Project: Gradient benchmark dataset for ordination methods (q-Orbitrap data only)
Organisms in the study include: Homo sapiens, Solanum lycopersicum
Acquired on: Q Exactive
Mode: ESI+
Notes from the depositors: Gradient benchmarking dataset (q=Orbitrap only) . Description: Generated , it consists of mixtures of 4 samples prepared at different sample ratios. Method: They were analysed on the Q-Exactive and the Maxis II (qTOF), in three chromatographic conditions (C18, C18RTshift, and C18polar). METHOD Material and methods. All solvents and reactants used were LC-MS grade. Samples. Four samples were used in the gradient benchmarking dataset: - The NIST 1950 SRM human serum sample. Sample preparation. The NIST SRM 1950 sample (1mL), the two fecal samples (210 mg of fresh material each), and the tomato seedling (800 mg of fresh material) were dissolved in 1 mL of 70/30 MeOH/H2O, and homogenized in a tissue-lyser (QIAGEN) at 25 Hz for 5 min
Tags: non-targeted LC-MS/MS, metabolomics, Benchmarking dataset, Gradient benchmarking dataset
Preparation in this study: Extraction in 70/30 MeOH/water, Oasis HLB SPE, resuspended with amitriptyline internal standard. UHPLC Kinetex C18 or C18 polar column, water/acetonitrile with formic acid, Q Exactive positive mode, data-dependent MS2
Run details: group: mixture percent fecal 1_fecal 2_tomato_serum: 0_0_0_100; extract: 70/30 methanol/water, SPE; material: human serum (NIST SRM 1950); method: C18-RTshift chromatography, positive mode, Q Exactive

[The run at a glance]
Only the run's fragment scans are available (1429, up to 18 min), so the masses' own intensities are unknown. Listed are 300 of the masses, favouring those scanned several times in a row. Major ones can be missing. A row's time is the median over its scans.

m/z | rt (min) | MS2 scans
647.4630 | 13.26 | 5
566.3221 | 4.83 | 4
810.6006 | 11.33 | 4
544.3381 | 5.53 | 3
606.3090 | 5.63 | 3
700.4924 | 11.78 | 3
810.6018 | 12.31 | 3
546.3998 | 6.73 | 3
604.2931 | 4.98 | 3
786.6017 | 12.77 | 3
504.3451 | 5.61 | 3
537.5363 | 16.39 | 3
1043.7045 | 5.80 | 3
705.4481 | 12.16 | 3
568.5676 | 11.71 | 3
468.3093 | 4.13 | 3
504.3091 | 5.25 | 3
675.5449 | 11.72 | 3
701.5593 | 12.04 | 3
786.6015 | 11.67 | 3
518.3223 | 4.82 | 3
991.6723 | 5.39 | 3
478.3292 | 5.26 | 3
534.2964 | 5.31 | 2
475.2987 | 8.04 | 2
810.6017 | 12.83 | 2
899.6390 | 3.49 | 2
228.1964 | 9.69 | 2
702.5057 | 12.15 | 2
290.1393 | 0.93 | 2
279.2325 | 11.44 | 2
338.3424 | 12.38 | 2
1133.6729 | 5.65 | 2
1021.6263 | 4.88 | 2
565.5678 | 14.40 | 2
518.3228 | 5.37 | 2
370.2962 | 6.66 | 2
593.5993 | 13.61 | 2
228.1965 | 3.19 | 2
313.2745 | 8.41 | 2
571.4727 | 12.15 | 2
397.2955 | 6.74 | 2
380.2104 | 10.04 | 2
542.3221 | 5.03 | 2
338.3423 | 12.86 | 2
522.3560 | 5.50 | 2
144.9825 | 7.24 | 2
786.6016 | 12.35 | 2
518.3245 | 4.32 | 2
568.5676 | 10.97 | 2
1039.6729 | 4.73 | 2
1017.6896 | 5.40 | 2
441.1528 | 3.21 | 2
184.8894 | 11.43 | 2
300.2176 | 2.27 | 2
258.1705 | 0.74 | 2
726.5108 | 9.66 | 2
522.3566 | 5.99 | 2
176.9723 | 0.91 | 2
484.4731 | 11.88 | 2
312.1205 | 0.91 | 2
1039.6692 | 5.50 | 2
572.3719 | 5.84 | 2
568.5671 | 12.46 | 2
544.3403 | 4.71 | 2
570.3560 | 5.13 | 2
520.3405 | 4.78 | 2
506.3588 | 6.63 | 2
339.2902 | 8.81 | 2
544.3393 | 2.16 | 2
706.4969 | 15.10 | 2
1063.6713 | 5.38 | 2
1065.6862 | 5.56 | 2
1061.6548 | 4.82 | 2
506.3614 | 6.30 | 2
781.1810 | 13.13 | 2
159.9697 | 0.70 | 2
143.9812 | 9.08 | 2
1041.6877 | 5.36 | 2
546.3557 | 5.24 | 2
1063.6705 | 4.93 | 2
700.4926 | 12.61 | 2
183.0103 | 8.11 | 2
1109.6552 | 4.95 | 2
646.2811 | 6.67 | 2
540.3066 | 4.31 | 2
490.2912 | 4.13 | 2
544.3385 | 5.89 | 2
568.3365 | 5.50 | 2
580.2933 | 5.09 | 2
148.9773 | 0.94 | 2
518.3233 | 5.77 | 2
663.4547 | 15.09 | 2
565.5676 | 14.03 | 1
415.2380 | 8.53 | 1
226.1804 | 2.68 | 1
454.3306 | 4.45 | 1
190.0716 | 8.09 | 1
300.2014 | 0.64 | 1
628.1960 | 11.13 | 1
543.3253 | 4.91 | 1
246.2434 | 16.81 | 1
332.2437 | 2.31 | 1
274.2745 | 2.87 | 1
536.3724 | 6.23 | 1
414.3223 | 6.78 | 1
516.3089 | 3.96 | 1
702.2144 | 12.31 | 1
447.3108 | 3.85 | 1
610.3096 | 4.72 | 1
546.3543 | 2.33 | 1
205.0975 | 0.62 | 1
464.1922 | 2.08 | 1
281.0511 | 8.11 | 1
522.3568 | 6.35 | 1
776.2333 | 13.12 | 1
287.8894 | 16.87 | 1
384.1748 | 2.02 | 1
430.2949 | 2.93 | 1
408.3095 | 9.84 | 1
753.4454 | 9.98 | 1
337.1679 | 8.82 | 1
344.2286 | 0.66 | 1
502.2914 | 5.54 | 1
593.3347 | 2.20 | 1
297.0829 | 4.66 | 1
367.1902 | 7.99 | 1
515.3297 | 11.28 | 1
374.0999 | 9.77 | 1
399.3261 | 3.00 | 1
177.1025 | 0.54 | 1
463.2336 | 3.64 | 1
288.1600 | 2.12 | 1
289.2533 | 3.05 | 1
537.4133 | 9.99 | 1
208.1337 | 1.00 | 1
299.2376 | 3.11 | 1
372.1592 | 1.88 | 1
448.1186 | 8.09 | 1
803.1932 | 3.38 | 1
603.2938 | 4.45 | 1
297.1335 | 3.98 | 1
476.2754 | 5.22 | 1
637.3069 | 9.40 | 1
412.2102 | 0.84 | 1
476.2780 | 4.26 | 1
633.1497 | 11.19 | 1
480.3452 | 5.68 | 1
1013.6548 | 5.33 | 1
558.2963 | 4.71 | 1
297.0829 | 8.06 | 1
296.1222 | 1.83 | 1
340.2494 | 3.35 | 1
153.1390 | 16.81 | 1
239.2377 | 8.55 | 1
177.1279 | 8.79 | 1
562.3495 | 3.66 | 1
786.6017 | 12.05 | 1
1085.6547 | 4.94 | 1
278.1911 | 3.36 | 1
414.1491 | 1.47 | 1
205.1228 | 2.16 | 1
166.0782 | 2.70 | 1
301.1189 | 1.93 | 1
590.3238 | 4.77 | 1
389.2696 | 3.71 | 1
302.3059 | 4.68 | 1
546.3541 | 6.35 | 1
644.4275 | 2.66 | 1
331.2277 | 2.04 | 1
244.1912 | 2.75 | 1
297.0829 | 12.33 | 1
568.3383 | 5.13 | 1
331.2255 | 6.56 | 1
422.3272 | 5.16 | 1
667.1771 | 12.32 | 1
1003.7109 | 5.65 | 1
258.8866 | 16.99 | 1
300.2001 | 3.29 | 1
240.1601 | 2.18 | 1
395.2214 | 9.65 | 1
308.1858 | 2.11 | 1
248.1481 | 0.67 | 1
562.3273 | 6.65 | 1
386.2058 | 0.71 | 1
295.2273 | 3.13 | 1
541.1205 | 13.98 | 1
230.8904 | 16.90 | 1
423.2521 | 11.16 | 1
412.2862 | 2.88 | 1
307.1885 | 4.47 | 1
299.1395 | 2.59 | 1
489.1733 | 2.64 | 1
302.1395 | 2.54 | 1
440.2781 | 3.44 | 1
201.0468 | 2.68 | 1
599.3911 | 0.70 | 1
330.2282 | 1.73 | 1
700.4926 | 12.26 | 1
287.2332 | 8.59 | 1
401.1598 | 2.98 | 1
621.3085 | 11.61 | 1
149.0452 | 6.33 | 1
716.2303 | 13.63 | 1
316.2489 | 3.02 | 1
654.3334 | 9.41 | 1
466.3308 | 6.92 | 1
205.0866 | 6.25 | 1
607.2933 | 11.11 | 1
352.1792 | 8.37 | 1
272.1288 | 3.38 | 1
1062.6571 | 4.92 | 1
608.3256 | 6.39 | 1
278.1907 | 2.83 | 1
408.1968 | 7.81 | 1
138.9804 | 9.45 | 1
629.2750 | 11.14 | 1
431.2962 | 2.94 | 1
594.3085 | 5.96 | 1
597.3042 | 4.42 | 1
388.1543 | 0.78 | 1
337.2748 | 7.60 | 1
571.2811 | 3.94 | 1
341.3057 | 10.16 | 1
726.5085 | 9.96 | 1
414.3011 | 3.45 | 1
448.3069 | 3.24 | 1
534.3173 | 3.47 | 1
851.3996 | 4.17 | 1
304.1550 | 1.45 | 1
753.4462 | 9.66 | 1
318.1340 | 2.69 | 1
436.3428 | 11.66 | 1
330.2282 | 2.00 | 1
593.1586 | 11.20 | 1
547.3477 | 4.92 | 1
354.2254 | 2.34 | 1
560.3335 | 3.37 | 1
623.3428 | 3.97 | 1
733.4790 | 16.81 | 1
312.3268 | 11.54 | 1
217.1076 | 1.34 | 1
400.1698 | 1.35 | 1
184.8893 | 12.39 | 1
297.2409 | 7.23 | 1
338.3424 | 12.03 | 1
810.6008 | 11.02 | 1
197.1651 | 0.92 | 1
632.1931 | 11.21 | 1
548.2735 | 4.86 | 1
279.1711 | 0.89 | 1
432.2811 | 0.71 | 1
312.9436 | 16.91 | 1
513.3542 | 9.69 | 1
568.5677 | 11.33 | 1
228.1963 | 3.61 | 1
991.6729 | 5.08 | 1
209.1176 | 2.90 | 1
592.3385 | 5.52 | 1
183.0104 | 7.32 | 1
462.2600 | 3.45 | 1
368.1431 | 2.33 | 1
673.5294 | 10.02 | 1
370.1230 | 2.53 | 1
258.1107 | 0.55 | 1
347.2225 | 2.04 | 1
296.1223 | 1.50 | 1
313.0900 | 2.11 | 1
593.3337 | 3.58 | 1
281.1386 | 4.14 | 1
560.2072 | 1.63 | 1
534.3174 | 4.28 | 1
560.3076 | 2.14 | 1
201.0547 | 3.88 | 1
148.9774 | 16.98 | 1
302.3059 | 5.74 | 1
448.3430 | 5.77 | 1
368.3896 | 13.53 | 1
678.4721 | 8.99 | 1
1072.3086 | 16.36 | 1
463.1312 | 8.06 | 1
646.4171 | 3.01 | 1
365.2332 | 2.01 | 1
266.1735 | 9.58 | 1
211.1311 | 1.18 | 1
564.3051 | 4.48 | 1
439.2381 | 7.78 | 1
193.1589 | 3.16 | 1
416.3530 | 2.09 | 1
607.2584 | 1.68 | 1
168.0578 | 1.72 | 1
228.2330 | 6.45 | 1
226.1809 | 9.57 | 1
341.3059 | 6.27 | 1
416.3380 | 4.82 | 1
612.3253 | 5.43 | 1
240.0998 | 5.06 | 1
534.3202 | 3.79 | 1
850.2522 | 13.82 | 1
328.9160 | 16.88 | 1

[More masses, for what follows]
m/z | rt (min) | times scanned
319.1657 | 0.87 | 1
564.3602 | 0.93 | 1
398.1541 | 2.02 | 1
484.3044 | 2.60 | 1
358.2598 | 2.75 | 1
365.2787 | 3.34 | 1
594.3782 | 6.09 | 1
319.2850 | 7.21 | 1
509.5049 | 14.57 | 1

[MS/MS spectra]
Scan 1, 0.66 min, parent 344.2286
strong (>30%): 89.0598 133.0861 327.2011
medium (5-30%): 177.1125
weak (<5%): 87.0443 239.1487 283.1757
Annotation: [M+NH4]+ of C14H30O8: heptaethylene glycol, OCCOCCOCCOCCOCCOCCOCCO. Confidence 0.96. Class: Organooxygen compounds.
Candidates for C14H30O8 [M+NH4]+, with the chance of each: 0.96 heptaethylene glycol, OCCOCCOCCOCCOCCOCCOCCO; 0.04 not listed
Peak assignments: 87.0443 C4H7O2+; 89.0598 C4H9O2+ from *CCOCCO; 133.0861 C6H13O3+ from *CCOCCOCCO; 177.1125 C8H17O4+ from *CCOCCOCCOCCO; 283.1757 C12H27O7+ from *OCCOCCOCCOCCOCCOCCO; 327.2011 C14H31O8+ loss of NH3

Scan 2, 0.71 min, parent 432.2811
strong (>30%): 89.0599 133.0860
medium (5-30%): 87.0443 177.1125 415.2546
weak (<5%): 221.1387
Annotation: Likely Nonaethylene glycol, OCCOCCOCCOCCOCCOCCOCCOCCOCCO (C18H38O10, [M+NH4]+). Confidence 0.88. Class: Organooxygen compounds.
Candidates for C18H38O10 [M+NH4]+, with the chance of each: 0.88 Nonaethylene glycol, OCCOCCOCCOCCOCCOCCOCCOCCOCCO; 0.12 not listed
Peak assignments: 87.0443 C4H7O2+; 89.0599 C4H9O2+ from *CCOCCO; 133.0860 C6H13O3+ from *CCOCCOCCO; 177.1125 C8H17O4+ from *CCOCCOCCOCCO; 415.2546 C18H39O10+ loss of NH3

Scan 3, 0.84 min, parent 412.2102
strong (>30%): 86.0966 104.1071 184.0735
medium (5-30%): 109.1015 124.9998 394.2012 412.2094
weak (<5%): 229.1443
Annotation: Tentatively the lipid LPC 9:1;O (C17H34NO8P, [M+H]+). Confidence 0.75.
Peak assignments: 86.0966 C5H12N+; 104.1071 C5H14NO+; 109.1015 C8H13+; 124.9998 C2H6O4P+; 184.0735 C5H15NO4P+; 412.2094 C17H35NO8P+ (precursor)

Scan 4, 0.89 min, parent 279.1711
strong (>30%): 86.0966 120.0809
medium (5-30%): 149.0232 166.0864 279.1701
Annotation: [M+H]+ of C15H22N2O3; probably H-Leu-Phe-OH, CC(C)CC(N)C(=O)NC(Cc1ccccc1)C(=O)O or a near isomer. Confidence 0.75.
Candidates for C15H22N2O3 [M+H]+, with the chance of each: 0.45 H-Leu-Phe-OH, CC(C)CC(N)C(=O)NC(Cc1ccccc1)C(=O)O; 0.06 H-Ile-Phe, CCC(C)C(N)C(=O)NC(Cc1ccccc1)C(=O)O; 0.49 not listed
Peak assignments: 86.0966 C5H12N+ loss of C10H11NO3; 120.0809 C8H10N+ loss of C7H13NO3; 149.0232 C8H5O3+ loss of C7H18N2; 166.0864 C9H12NO2+ loss of C6H11NO; 279.1701 C15H23N2O3+ (precursor)

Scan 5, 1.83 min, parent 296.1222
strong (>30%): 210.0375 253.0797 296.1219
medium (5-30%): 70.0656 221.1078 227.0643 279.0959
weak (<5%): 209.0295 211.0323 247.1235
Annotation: [M+H]+ of C17H17N3S; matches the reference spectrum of c1ccc2c(c1)N=C(N1CCNCC1)c1ccccc1S2. (Organoheterocyclic compounds > Benzothiazepines).
Peak assignments: 70.0656 C4H8N+; 210.0375 C13H8NS+ from *C1=Nc2ccccc2Sc2ccccc21; 211.0323 C12H7N2S+ loss of C5H11N; 221.1078 C15H13N2+ loss of C2H5NS; 227.0643 C13H11N2S+ loss of C4H7N; 247.1235 C17H15N2+ loss of H3NS; 253.0797 C15H13N2S+ loss of C2H5N; 279.0959 C17H15N2S+ loss of NH3; 296.1219 C17H18N3S+ (precursor)

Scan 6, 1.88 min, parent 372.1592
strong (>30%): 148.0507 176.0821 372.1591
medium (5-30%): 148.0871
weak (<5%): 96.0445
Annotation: [M+H]+, C19H22ClN5O, O=c1n(CCCN2CCN(c3cccc(Cl)c3)CC2)nc2ccccn12, Trazodone [level 2]. Compound class: Organoheterocyclic compounds > Diazinanes.
Peak assignments: 96.0445 C5H6NO+; 148.0507 C7H6N3O+ from *Cn1nc2ccccn2c1=O; 148.0871 C8H10N3+; 176.0821 C9H10N3O+ from *CCCn1nc2ccccn2c1=O; 372.1591 C19H23ClN5O+ (precursor)

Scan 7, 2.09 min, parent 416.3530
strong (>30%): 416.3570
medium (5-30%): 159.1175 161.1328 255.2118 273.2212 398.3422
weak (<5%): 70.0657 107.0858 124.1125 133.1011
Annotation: [M+H]+ of Tomatidine (C27H45NO2); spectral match. CC1CCC2(NC1)OC1CC3C4CCC5CC(O)CCC5(C)C4CCC3(C)C1C2C. Belongs to Lipids and lipid-like molecules > Steroids and steroid derivatives.
Peak assignments: 70.0657 C4H8N+; 107.0858 C8H11+; 124.1125 C8H14N+; 159.1175 C12H15+; 161.1328 C12H17+; 255.2118 C19H27+ loss of C8H19NO2; 273.2212 C19H29O+ loss of C8H17NO; 398.3422 C27H44NO+ loss of H2O; 416.3570 C27H46NO2+ (precursor)

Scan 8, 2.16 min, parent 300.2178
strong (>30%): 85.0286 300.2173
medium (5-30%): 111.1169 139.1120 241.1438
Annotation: acylcarnitine; CAR 9:1; C16H29NO4; [M+H]+.
Peak assignments: 85.0286 C4H5O2+; 111.1169 C8H15+ loss of C8H15NO4; 139.1120 C9H15O+ loss of C7H15NO3; 241.1438 C13H21O4+ loss of C3H9N; 300.2173 C16H30NO4+ (precursor)

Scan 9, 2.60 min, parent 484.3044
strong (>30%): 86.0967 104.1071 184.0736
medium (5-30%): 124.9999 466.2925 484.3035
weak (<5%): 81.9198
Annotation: Tentatively the lipid LPC 14:0;O (C22H46NO8P, [M+H]+). Confidence 0.94.
Peak assignments: 86.0967 C5H12N+; 104.1071 C5H14NO+; 124.9999 C2H6O4P+; 184.0736 C5H15NO4P+; 466.2925 C22H45NO7P+ loss of H2O; 484.3035 C22H47NO8P+ (precursor)

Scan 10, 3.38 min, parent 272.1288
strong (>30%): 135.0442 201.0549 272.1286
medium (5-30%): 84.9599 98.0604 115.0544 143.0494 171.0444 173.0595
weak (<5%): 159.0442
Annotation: [M+H]+ of C16H17NO3. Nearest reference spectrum Piperyline, O=C(C=CC=Cc1ccc2c(c1)OCO2)N1CCCC1; the fit is partial, so an isomer is as likely.
Peak assignments: 98.0604 C5H8NO+ loss of C11H10O2; 115.0544 C9H7+ loss of C7H11NO3; 135.0442 C8H7O2+ loss of C8H11NO; 143.0494 C10H7O+ loss of C6H11NO2; 159.0442 C10H7O2+ loss of C6H11NO; 171.0444 C11H7O2+ loss of C5H11NO; 173.0595 C11H9O2+ loss of C5H9NO; 201.0549 C12H9O3+ loss of C4H9N; 272.1286 C16H18NO3+ (precursor)

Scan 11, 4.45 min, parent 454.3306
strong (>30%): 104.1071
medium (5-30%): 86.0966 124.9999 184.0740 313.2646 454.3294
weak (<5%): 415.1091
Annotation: Tentatively the lipid LPC O-14:0 (C22H48NO6P, [M+H]+). Confidence 0.53.
Peak assignments: 86.0966 C5H12N+; 104.1071 C5H14NO+; 124.9999 C2H6O4P+; 184.0740 C5H15NO4P+; 454.3294 C22H49NO6P+ (precursor)

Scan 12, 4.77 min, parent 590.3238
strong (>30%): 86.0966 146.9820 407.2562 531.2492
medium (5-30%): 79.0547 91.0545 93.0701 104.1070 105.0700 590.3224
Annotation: Probably LPC 22:6, C30H50NO7P, as [M+Na]+. Confidence 0.73.
Peak assignments: 79.0547 C6H7+; 86.0966 C5H12N+; 91.0545 C7H7+; 93.0701 C7H9+; 104.1070 C5H14NO+; 105.0700 C8H9+; 146.9820 C2H5NaO4P+; 531.2492 C27H41NaO7P+ loss of C3H9N; 590.3224 C30H50NNaO7P+ (precursor)

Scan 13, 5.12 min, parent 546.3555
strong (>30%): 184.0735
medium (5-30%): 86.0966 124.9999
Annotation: lysophosphatidylcholine; LPC 20:3; C28H52NO7P; [M+H]+.
Peak assignments: 86.0966 C5H12N+; 124.9999 C2H6O4P+; 184.0735 C5H15NO4P+

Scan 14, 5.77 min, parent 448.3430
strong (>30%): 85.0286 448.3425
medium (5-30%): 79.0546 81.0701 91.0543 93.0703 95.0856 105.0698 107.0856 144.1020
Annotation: [M+H]+ of C27H45NO4. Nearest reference: CAR 20:4; the fit is partial.
Peak assignments: 79.0546 C6H7+; 81.0701 C6H9+; 85.0286 C4H5O2+; 91.0543 C7H7+; 93.0703 C7H9+; 95.0856 C7H11+; 105.0698 C8H9+; 107.0856 C8H11+; 144.1020 C7H14NO2+; 448.3425 C27H46NO4+ (precursor)

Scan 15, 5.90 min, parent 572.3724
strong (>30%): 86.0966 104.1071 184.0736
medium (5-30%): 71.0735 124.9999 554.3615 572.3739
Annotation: lysophosphatidylcholine; LPC 22:4; C30H54NO7P; [M+H]+.
Peak assignments: 86.0966 C5H12N+; 104.1071 C5H14NO+; 124.9999 C2H6O4P+; 184.0736 C5H15NO4P+; 554.3615 C30H53NO6P+ loss of H2O; 572.3739 C30H55NO7P+ (precursor)

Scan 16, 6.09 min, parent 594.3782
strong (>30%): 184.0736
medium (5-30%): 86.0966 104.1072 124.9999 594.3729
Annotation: Probably PC 21:1;O, C29H57NO9P, as [M]+. Confidence 0.83.
Peak assignments: 86.0966 C5H12N+; 104.1072 C5H14NO+; 124.9999 C2H6O4P+; 184.0736 C5H15NO4P+; 594.3729 C29H57NO9P+ (precursor)

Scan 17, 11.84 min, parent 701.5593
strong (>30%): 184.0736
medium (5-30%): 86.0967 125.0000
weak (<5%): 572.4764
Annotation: Fragments are those of a sphingomyelin. Mass fits SM 34:2;O2, C39H77N2O6P, as [M+H]+.
Peak assignments: 86.0967 C5H12N+; 125.0000 C2H6O4P+; 184.0736 C5H15NO4P+

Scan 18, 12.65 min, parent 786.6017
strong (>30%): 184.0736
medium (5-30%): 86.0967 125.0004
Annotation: Lipid: PC 36:2 (C44H84NO8P, [M+H]+).
Peak assignments: 86.0967 C5H12N+; 125.0004 C2H6O4P+; 184.0736 C5H15NO4P+

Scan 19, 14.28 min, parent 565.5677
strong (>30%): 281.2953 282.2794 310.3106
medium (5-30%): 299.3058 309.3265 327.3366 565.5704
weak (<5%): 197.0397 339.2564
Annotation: [M+H]+ of C36H72N2O2; probably N-[2-(hexadecanoylamino)ethyl]octadecanamide, CCCCCCCCCCCCCCCCCC(=O)NCCNC(=O)CCCCCCCCCCCCCCC or a near isomer. Confidence 0.73. Class: Fatty Acyls.
Peak assignments: 281.2953 C18H37N2+; 282.2794 C18H36NO+; 299.3058 C18H39N2O+; 309.3265 C20H41N2+; 310.3106 C20H40NO+; 327.3366 C20H43N2O+; 565.5704 C36H73N2O2+ (precursor)

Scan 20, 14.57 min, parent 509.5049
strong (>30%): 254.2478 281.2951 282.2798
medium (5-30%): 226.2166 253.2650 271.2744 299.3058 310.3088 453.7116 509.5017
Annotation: Tentatively N-[2-(tetradecanoylamino)ethyl]hexadecanamide, CCCCCCCCCCCCCCCC(=O)NCCNC(=O)CCCCCCCCCCCCC or a related isomer (C32H64N2O2, [M+H]+). Confidence 0.51.
Candidates for C32H64N2O2 [M+H]+, with the chance of each: 0.31 N-[2-(tetradecanoylamino)ethyl]hexadecanamide, CCCCCCCCCCCCCCCC(=O)NCCNC(=O)CCCCCCCCCCCCC; 0.69 not listed
Peak assignments: 226.2166 C14H28NO+; 253.2650 C16H33N2+; 254.2478 C16H32NO+; 271.2744 C16H35N2O+; 281.2951 C18H37N2+; 282.2798 C18H36NO+; 299.3058 C18H39N2O+; 509.5017 C32H65N2O2+ (precursor)

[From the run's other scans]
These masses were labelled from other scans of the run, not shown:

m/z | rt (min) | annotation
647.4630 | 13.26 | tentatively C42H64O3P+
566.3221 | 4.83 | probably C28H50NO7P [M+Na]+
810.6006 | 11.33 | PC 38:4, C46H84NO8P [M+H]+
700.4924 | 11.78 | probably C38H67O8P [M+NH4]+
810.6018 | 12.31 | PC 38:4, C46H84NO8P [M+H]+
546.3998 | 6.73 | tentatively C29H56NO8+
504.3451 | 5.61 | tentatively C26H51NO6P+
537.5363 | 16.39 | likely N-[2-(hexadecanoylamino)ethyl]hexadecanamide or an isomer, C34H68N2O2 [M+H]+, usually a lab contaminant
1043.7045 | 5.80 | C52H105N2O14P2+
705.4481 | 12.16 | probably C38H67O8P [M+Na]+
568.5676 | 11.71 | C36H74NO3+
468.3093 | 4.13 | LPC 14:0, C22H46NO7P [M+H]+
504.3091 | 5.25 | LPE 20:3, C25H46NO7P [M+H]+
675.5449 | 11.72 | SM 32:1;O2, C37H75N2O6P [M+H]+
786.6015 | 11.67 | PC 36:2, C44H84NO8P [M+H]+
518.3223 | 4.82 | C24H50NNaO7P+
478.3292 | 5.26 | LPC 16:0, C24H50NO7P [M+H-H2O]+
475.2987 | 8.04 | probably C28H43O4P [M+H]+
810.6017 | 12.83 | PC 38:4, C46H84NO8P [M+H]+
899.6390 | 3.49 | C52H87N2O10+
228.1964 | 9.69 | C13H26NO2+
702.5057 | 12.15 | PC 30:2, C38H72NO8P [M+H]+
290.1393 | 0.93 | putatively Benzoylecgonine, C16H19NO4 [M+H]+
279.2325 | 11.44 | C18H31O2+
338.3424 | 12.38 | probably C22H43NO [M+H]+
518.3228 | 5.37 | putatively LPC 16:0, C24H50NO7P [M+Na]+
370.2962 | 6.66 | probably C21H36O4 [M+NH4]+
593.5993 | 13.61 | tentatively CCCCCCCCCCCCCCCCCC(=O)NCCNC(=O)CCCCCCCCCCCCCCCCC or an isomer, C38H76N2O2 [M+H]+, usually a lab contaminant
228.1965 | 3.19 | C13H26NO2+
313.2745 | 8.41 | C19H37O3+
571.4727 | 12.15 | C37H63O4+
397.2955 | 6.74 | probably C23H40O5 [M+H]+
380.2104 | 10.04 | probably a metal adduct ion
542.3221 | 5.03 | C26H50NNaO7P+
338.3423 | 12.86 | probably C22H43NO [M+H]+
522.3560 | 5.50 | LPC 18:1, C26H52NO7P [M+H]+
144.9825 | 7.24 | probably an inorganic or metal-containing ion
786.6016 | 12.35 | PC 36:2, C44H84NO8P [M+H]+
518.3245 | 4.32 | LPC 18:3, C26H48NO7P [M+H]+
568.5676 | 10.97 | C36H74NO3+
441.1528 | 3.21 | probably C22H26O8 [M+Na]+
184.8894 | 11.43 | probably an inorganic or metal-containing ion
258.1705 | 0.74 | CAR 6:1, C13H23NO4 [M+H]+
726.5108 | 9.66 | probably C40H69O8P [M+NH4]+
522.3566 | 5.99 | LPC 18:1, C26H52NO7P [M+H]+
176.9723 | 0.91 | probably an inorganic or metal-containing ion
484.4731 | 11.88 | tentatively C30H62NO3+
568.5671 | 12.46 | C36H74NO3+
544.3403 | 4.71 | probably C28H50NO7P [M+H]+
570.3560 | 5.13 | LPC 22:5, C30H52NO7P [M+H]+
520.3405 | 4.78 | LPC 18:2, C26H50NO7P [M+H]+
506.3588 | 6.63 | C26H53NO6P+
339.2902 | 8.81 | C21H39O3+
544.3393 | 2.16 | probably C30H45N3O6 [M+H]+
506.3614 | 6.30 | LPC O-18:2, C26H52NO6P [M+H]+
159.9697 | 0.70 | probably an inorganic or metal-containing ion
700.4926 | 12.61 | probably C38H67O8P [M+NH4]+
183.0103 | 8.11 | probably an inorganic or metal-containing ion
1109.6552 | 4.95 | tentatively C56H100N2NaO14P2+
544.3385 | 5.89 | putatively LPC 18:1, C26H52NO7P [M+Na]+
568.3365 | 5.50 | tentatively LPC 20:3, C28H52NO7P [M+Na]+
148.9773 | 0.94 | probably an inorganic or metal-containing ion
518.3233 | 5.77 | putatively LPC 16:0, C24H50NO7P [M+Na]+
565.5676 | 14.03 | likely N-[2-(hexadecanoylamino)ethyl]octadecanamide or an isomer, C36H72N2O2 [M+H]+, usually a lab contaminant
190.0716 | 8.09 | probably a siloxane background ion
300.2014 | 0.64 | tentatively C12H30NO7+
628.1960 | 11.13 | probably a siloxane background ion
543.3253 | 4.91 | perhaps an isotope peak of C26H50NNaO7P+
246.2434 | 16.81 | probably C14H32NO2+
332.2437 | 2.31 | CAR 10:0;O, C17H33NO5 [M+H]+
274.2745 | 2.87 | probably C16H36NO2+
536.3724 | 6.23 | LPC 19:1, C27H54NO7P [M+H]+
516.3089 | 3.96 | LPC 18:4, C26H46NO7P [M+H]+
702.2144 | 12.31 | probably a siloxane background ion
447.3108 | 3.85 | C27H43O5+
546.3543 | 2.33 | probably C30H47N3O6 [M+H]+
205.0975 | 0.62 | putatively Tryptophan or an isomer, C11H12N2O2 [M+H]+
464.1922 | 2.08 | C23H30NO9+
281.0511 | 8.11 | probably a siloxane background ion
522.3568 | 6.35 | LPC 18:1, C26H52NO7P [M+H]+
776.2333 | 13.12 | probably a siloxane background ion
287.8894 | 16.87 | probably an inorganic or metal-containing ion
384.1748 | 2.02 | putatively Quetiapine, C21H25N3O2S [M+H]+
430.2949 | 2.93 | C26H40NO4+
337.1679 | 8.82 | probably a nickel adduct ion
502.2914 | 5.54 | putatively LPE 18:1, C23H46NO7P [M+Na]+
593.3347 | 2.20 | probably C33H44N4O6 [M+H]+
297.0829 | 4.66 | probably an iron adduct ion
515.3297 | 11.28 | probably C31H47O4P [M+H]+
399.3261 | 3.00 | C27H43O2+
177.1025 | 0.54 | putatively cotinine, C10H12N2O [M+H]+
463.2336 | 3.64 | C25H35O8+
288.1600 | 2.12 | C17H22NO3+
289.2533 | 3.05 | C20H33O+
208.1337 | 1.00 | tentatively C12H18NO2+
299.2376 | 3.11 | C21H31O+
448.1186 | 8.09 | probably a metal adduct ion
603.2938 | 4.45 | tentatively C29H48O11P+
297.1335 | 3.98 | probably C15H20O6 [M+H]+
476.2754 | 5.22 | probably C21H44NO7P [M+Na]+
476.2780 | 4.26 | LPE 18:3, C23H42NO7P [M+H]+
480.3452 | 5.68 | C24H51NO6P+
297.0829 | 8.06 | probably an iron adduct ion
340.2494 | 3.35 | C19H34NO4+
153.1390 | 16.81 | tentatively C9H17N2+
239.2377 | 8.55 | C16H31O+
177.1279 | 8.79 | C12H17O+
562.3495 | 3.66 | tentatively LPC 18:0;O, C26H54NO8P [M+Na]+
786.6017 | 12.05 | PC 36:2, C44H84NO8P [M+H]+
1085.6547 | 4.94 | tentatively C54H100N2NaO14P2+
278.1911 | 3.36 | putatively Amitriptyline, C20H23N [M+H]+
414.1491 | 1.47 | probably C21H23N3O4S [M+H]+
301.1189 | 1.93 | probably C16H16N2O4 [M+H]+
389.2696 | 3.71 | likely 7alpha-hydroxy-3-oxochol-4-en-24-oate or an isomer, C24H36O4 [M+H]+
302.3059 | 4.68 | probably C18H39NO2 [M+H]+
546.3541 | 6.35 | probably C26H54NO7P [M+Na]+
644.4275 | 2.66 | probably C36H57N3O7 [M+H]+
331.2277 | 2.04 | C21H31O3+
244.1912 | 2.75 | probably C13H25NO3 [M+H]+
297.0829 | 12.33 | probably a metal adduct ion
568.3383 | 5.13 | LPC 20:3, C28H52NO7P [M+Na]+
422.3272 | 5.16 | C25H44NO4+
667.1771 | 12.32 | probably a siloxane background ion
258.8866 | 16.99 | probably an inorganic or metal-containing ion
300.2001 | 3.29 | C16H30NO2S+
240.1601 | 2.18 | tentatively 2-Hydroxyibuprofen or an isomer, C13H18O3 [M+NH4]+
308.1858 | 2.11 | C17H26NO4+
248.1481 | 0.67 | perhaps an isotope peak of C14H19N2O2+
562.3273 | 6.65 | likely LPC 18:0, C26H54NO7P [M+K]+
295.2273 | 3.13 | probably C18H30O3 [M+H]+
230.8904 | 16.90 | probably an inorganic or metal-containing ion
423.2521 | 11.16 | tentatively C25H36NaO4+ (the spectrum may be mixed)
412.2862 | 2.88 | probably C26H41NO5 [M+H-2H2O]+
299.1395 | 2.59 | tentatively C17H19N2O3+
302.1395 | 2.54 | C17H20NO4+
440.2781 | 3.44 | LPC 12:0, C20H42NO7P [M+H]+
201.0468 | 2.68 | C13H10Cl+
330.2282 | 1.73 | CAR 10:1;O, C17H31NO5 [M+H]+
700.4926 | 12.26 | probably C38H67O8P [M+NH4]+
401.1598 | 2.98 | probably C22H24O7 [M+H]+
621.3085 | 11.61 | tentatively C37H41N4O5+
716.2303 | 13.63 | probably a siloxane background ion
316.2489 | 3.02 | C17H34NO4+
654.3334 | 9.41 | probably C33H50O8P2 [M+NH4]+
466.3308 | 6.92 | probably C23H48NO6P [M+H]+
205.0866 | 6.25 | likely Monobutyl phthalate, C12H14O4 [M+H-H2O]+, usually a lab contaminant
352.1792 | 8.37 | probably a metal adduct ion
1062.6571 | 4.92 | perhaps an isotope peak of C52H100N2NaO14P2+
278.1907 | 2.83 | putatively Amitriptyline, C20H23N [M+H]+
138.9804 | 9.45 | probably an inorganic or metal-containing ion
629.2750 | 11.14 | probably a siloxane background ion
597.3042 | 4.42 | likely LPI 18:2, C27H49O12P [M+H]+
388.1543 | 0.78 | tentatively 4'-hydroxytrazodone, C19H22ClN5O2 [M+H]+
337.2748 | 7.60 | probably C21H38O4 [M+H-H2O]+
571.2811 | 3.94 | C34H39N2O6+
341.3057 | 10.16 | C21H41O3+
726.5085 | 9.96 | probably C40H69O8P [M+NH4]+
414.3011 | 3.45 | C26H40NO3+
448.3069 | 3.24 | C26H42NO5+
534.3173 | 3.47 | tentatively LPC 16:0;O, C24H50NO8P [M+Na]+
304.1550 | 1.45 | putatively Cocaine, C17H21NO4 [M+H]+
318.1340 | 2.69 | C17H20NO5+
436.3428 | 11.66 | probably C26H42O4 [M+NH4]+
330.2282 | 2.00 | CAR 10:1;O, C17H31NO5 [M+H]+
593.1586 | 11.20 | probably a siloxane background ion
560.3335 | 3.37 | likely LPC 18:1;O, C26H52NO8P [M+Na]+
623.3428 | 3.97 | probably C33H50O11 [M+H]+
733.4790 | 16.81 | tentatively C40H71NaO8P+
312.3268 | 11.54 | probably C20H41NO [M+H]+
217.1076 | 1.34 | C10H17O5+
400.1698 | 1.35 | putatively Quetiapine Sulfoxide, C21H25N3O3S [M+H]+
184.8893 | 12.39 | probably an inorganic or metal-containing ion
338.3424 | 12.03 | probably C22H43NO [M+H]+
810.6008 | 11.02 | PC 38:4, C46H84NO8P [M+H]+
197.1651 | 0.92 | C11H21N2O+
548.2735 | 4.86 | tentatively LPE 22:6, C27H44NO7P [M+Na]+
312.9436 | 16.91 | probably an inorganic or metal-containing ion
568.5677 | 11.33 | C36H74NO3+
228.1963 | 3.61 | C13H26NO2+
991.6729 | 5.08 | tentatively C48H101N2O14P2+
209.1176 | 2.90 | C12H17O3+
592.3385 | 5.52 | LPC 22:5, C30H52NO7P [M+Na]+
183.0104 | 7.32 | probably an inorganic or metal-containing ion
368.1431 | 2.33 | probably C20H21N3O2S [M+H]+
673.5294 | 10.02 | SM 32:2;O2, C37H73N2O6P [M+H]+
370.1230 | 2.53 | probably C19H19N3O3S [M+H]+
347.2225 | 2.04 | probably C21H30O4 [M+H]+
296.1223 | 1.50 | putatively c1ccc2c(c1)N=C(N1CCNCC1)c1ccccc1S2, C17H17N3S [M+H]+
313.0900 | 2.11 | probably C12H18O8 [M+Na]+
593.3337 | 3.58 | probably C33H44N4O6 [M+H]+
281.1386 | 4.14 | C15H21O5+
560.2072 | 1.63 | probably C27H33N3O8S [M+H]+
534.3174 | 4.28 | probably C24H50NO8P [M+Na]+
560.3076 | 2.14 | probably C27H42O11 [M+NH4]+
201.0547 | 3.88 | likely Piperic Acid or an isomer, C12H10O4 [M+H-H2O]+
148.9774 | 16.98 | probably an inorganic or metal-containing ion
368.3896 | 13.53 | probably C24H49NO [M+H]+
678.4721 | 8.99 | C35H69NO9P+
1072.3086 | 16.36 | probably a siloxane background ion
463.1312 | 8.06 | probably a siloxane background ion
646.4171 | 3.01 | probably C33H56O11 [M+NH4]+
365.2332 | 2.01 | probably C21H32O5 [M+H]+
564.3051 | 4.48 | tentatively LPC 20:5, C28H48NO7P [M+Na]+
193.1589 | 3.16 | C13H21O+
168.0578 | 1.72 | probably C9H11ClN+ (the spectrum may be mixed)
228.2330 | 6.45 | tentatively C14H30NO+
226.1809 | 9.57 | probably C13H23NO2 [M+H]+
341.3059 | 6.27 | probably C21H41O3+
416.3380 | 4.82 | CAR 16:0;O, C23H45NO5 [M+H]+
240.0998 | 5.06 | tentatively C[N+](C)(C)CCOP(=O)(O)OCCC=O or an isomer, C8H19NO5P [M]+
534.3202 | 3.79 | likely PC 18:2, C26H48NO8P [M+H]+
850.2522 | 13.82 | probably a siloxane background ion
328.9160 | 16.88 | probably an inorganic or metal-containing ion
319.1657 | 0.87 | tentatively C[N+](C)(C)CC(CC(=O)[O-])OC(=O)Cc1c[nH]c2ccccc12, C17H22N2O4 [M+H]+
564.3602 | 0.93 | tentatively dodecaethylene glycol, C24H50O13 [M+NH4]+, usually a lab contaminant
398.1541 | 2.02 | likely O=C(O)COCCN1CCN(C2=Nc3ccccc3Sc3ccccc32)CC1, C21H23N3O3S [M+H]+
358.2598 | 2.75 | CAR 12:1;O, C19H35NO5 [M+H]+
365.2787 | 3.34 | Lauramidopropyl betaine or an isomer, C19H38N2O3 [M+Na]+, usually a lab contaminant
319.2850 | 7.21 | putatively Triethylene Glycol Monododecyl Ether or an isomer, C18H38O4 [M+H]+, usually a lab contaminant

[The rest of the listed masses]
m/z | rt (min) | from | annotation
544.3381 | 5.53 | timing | probably [M+Na]+ of the molecule that gives 522.3560 (LPC 18:1)
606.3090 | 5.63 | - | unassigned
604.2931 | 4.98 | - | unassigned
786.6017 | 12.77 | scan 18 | PC 36:2, C44H84NO8P [M+H]+
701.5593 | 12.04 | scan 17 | SM 34:2;O2, C39H77N2O6P [M+H]+
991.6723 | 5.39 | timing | probably [2M+H]+ of the molecule that gives 518.3228 (putatively LPC 16:0)
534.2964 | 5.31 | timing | probably [M+K]+ of the molecule that gives 518.3228 (putatively LPC 16:0)
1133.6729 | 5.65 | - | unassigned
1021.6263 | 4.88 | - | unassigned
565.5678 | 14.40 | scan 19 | likely N-[2-(hexadecanoylamino)ethyl]octadecanamide or an isomer, C36H72N2O2 [M+H]+, usually a lab contaminant
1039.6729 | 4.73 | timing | probably [2M+H]+ of the molecule that gives 520.3405 (LPC 18:2)
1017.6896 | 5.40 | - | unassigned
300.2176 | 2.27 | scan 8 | CAR 9:1, C16H29NO4 [M+H]+
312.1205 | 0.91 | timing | probably [M+Na]+ of the molecule that gives 290.1393 (putatively Benzoylecgonine)
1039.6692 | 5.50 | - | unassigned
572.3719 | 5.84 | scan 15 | LPC 22:4, C30H54NO7P [M+H]+
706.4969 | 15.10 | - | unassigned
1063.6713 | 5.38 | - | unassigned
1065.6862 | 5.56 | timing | probably [2M+Na]+ of the molecule that gives 522.3560 (LPC 18:1)
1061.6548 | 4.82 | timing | probably [2M+Na]+ of the molecule that gives 520.3405 (LPC 18:2)
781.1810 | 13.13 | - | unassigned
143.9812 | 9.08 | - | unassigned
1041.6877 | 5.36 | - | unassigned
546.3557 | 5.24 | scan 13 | LPC 20:3, C28H52NO7P [M+H]+
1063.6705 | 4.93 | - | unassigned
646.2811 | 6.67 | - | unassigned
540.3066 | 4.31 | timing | probably [M+Na]+ of the molecule that gives 518.3245 (LPC 18:3)
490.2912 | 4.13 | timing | probably [M+Na]+ of the molecule that gives 468.3093 (LPC 14:0)
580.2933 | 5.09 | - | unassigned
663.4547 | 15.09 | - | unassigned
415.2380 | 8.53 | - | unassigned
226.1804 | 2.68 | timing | probably [M+H-H2O]+ of the molecule that gives 244.1912 (C13H25NO3)
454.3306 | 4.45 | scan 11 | tentatively LPC O-14:0, C22H48NO6P [M+H]+
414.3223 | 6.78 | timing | probably [M+NH4]+ of the molecule that gives 397.2955 (C23H40O5)
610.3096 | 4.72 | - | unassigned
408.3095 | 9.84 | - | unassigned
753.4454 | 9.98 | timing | probably [M+2Na-H]+ of the molecule that gives 726.5085 (C40H69O8P)
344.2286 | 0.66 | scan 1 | heptaethylene glycol, C14H30O8 [M+NH4]+, usually a lab contaminant
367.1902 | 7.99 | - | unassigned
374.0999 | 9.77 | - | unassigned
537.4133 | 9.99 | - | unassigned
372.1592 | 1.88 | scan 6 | putatively Trazodone, C19H22ClN5O [M+H]+
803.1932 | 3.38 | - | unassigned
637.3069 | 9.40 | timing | probably [M+H]+ of the molecule that gives 654.3334 (C33H50O8P2)
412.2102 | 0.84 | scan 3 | tentatively LPC 9:1;O, C17H34NO8P [M+H]+
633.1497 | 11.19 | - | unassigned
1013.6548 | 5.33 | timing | probably [2M+Na]+ of the molecule that gives 518.3228 (putatively LPC 16:0)
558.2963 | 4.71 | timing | probably [M+K]+ of the molecule that gives 520.3405 (LPC 18:2)
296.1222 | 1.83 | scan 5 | putatively c1ccc2c(c1)N=C(N1CCNCC1)c1ccccc1S2, C17H17N3S [M+H]+
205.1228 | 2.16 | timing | probably [M+H-H2O]+ of the molecule that gives 240.1601 (tentatively 2-Hydroxyibuprofen or an isomer)
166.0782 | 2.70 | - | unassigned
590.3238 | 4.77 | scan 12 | likely LPC 22:6, C30H50NO7P [M+Na]+
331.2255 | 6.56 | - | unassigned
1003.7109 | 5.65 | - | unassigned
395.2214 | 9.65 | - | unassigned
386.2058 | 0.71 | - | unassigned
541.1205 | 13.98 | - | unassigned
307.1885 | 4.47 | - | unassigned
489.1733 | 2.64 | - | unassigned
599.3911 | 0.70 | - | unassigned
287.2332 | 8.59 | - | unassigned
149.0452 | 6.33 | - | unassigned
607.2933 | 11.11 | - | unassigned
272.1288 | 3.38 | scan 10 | tentatively Piperyline or an isomer, C16H17NO3 [M+H]+
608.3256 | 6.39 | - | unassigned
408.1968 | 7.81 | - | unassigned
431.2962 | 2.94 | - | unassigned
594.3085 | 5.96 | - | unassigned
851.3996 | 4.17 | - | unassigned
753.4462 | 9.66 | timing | probably [M+2Na-H]+ of the molecule that gives 726.5108 (C40H69O8P)
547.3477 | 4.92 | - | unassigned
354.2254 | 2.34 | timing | probably [M+Na]+ of the molecule that gives 332.2437 (CAR 10:0;O)
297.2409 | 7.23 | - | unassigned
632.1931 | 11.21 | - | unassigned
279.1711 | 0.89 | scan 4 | likely H-Leu-Phe-OH or an isomer, C15H22N2O3 [M+H]+
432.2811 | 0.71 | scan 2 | likely Nonaethylene glycol, C18H38O10 [M+NH4]+, usually a lab contaminant
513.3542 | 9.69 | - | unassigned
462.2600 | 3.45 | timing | probably [M+Na]+ of the molecule that gives 440.2781 (LPC 12:0)
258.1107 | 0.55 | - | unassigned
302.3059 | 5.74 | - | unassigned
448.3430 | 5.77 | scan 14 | tentatively CAR 20:4 or an isomer, C27H45NO4 [M+H]+
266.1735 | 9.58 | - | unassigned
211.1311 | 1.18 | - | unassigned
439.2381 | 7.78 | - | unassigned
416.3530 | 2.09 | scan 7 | putatively Tomatidine, C27H45NO2 [M+H]+
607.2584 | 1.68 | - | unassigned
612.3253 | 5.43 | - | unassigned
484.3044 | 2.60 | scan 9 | tentatively LPC 14:0;O, C22H46NO8P [M+H]+
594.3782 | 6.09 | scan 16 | likely PC 21:1;O, C29H57NO9P [M]+
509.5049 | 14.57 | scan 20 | tentatively N-[2-(tetradecanoylamino)ethyl]hexadecanamide or an isomer, C32H64N2O2 [M+H]+, usually a lab contaminant

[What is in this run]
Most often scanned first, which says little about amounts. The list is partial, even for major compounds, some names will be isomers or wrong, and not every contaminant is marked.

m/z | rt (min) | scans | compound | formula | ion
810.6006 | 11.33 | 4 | PC 38:4 | C46H84NO8P | [M+H]+
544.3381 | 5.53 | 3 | LPC 18:1 | C26H52NO7P | probably [M+Na]+
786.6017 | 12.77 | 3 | PC 36:2 | C44H84NO8P | [M+H]+
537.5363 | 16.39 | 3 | likely N-[2-(hexadecanoylamino)ethyl]hexadecanamide or an isomer, usually a lab contaminant | C34H68N2O2 | [M+H]+
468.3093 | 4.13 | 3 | LPC 14:0 | C22H46NO7P | [M+H]+
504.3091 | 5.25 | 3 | LPE 20:3 | C25H46NO7P | [M+H]+
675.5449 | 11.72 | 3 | SM 32:1;O2 | C37H75N2O6P | [M+H]+
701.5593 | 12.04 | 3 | SM 34:2;O2 | C39H77N2O6P | [M+H]+
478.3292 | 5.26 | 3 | LPC 16:0 | C24H50NO7P | [M+H-H2O]+
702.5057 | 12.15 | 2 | PC 30:2 | C38H72NO8P | [M+H]+
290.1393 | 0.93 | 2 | putatively Benzoylecgonine | C16H19NO4 | [M+H]+
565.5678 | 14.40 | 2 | likely N-[2-(hexadecanoylamino)ethyl]octadecanamide or an isomer, usually a lab contaminant | C36H72N2O2 | [M+H]+
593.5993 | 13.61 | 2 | tentatively CCCCCCCCCCCCCCCCCC(=O)NCCNC(=O)CCCCCCCCCCCCCCCCC or an isomer, usually a lab contaminant | C38H76N2O2 | [M+H]+
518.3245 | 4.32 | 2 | LPC 18:3 | C26H48NO7P | [M+H]+
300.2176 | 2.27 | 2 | CAR 9:1 | C16H29NO4 | [M+H]+
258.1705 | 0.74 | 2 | CAR 6:1 | C13H23NO4 | [M+H]+
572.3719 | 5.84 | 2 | LPC 22:4 | C30H54NO7P | [M+H]+
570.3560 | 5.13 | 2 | LPC 22:5 | C30H52NO7P | [M+H]+
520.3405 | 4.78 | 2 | LPC 18:2 | C26H50NO7P | [M+H]+
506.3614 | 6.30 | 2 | LPC O-18:2 | C26H52NO6P | [M+H]+
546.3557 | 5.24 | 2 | LPC 20:3 | C28H52NO7P | [M+H]+
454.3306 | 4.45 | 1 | tentatively LPC O-14:0 | C22H48NO6P | [M+H]+
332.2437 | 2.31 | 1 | CAR 10:0;O | C17H33NO5 | [M+H]+
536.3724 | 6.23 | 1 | LPC 19:1 | C27H54NO7P | [M+H]+
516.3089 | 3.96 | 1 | LPC 18:4 | C26H46NO7P | [M+H]+
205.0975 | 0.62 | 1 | putatively Tryptophan or an isomer | C11H12N2O2 | [M+H]+
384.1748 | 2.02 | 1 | putatively Quetiapine | C21H25N3O2S | [M+H]+
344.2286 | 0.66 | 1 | heptaethylene glycol, usually a lab contaminant | C14H30O8 | [M+NH4]+
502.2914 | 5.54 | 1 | putatively LPE 18:1 | C23H46NO7P | [M+Na]+
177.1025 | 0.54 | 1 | putatively cotinine | C10H12N2O | [M+H]+
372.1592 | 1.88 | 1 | putatively Trazodone | C19H22ClN5O | [M+H]+
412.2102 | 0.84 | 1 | tentatively LPC 9:1;O | C17H34NO8P | [M+H]+
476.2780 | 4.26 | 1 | LPE 18:3 | C23H42NO7P | [M+H]+
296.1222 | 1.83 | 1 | putatively c1ccc2c(c1)N=C(N1CCNCC1)c1ccccc1S2 | C17H17N3S | [M+H]+
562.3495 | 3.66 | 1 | tentatively LPC 18:0;O | C26H54NO8P | [M+Na]+
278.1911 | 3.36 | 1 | putatively Amitriptyline | C20H23N | [M+H]+
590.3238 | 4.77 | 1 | likely LPC 22:6 | C30H50NO7P | [M+Na]+
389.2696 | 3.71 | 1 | likely 7alpha-hydroxy-3-oxochol-4-en-24-oate or an isomer | C24H36O4 | [M+H]+
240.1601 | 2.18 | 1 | tentatively 2-Hydroxyibuprofen or an isomer | C13H18O3 | [M+NH4]+
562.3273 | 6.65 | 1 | likely LPC 18:0 | C26H54NO7P | [M+K]+
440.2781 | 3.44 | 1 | LPC 12:0 | C20H42NO7P | [M+H]+
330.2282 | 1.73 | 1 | CAR 10:1;O | C17H31NO5 | [M+H]+
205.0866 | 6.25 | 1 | likely Monobutyl phthalate, usually a lab contaminant | C12H14O4 | [M+H-H2O]+
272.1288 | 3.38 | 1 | tentatively Piperyline or an isomer | C16H17NO3 | [M+H]+
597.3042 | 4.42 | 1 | likely LPI 18:2 | C27H49O12P | [M+H]+
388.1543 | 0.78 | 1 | tentatively 4'-hydroxytrazodone | C19H22ClN5O2 | [M+H]+
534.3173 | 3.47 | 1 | tentatively LPC 16:0;O | C24H50NO8P | [M+Na]+
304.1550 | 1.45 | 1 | putatively Cocaine | C17H21NO4 | [M+H]+
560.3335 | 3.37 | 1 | likely LPC 18:1;O | C26H52NO8P | [M+Na]+
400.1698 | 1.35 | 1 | putatively Quetiapine Sulfoxide | C21H25N3O3S | [M+H]+
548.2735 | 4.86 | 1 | tentatively LPE 22:6 | C27H44NO7P | [M+Na]+
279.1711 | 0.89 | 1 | likely H-Leu-Phe-OH or an isomer | C15H22N2O3 | [M+H]+
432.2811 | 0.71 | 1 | likely Nonaethylene glycol, usually a lab contaminant | C18H38O10 | [M+NH4]+
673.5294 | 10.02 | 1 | SM 32:2;O2 | C37H73N2O6P | [M+H]+
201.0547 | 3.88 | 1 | likely Piperic Acid or an isomer | C12H10O4 | [M+H-H2O]+
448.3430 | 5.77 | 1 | tentatively CAR 20:4 or an isomer | C27H45NO4 | [M+H]+
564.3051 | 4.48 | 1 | tentatively LPC 20:5 | C28H48NO7P | [M+Na]+
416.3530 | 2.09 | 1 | putatively Tomatidine | C27H45NO2 | [M+H]+
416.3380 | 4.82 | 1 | CAR 16:0;O | C23H45NO5 | [M+H]+
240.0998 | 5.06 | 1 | tentatively C[N+](C)(C)CCOP(=O)(O)OCCC=O or an isomer | C8H19NO5P | [M]+
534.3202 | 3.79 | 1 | likely PC 18:2 | C26H48NO8P | [M+H]+
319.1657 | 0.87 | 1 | tentatively C[N+](C)(C)CC(CC(=O)[O-])OC(=O)Cc1c[nH]c2ccccc12 | C17H22N2O4 | [M+H]+
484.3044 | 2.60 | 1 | tentatively LPC 14:0;O | C22H46NO8P | [M+H]+
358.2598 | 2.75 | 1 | CAR 12:1;O | C19H35NO5 | [M+H]+
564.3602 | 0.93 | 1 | tentatively dodecaethylene glycol, usually a lab contaminant | C24H50O13 | [M+NH4]+
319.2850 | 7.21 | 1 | putatively Triethylene Glycol Monododecyl Ether or an isomer, usually a lab contaminant | C18H38O4 | [M+H]+
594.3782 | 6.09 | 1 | likely PC 21:1;O | C29H57NO9P | [M]+
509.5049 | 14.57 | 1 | tentatively N-[2-(tetradecanoylamino)ethyl]hexadecanamide or an isomer, usually a lab contaminant | C32H64N2O2 | [M+H]+
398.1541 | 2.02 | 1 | likely O=C(O)COCCN1CCN(C2=Nc3ccccc3Sc3ccccc32)CC1 | C21H23N3O3S | [M+H]+
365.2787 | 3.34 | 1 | Lauramidopropyl betaine or an isomer, usually a lab contaminant | C19H38N2O3 | [M+Na]+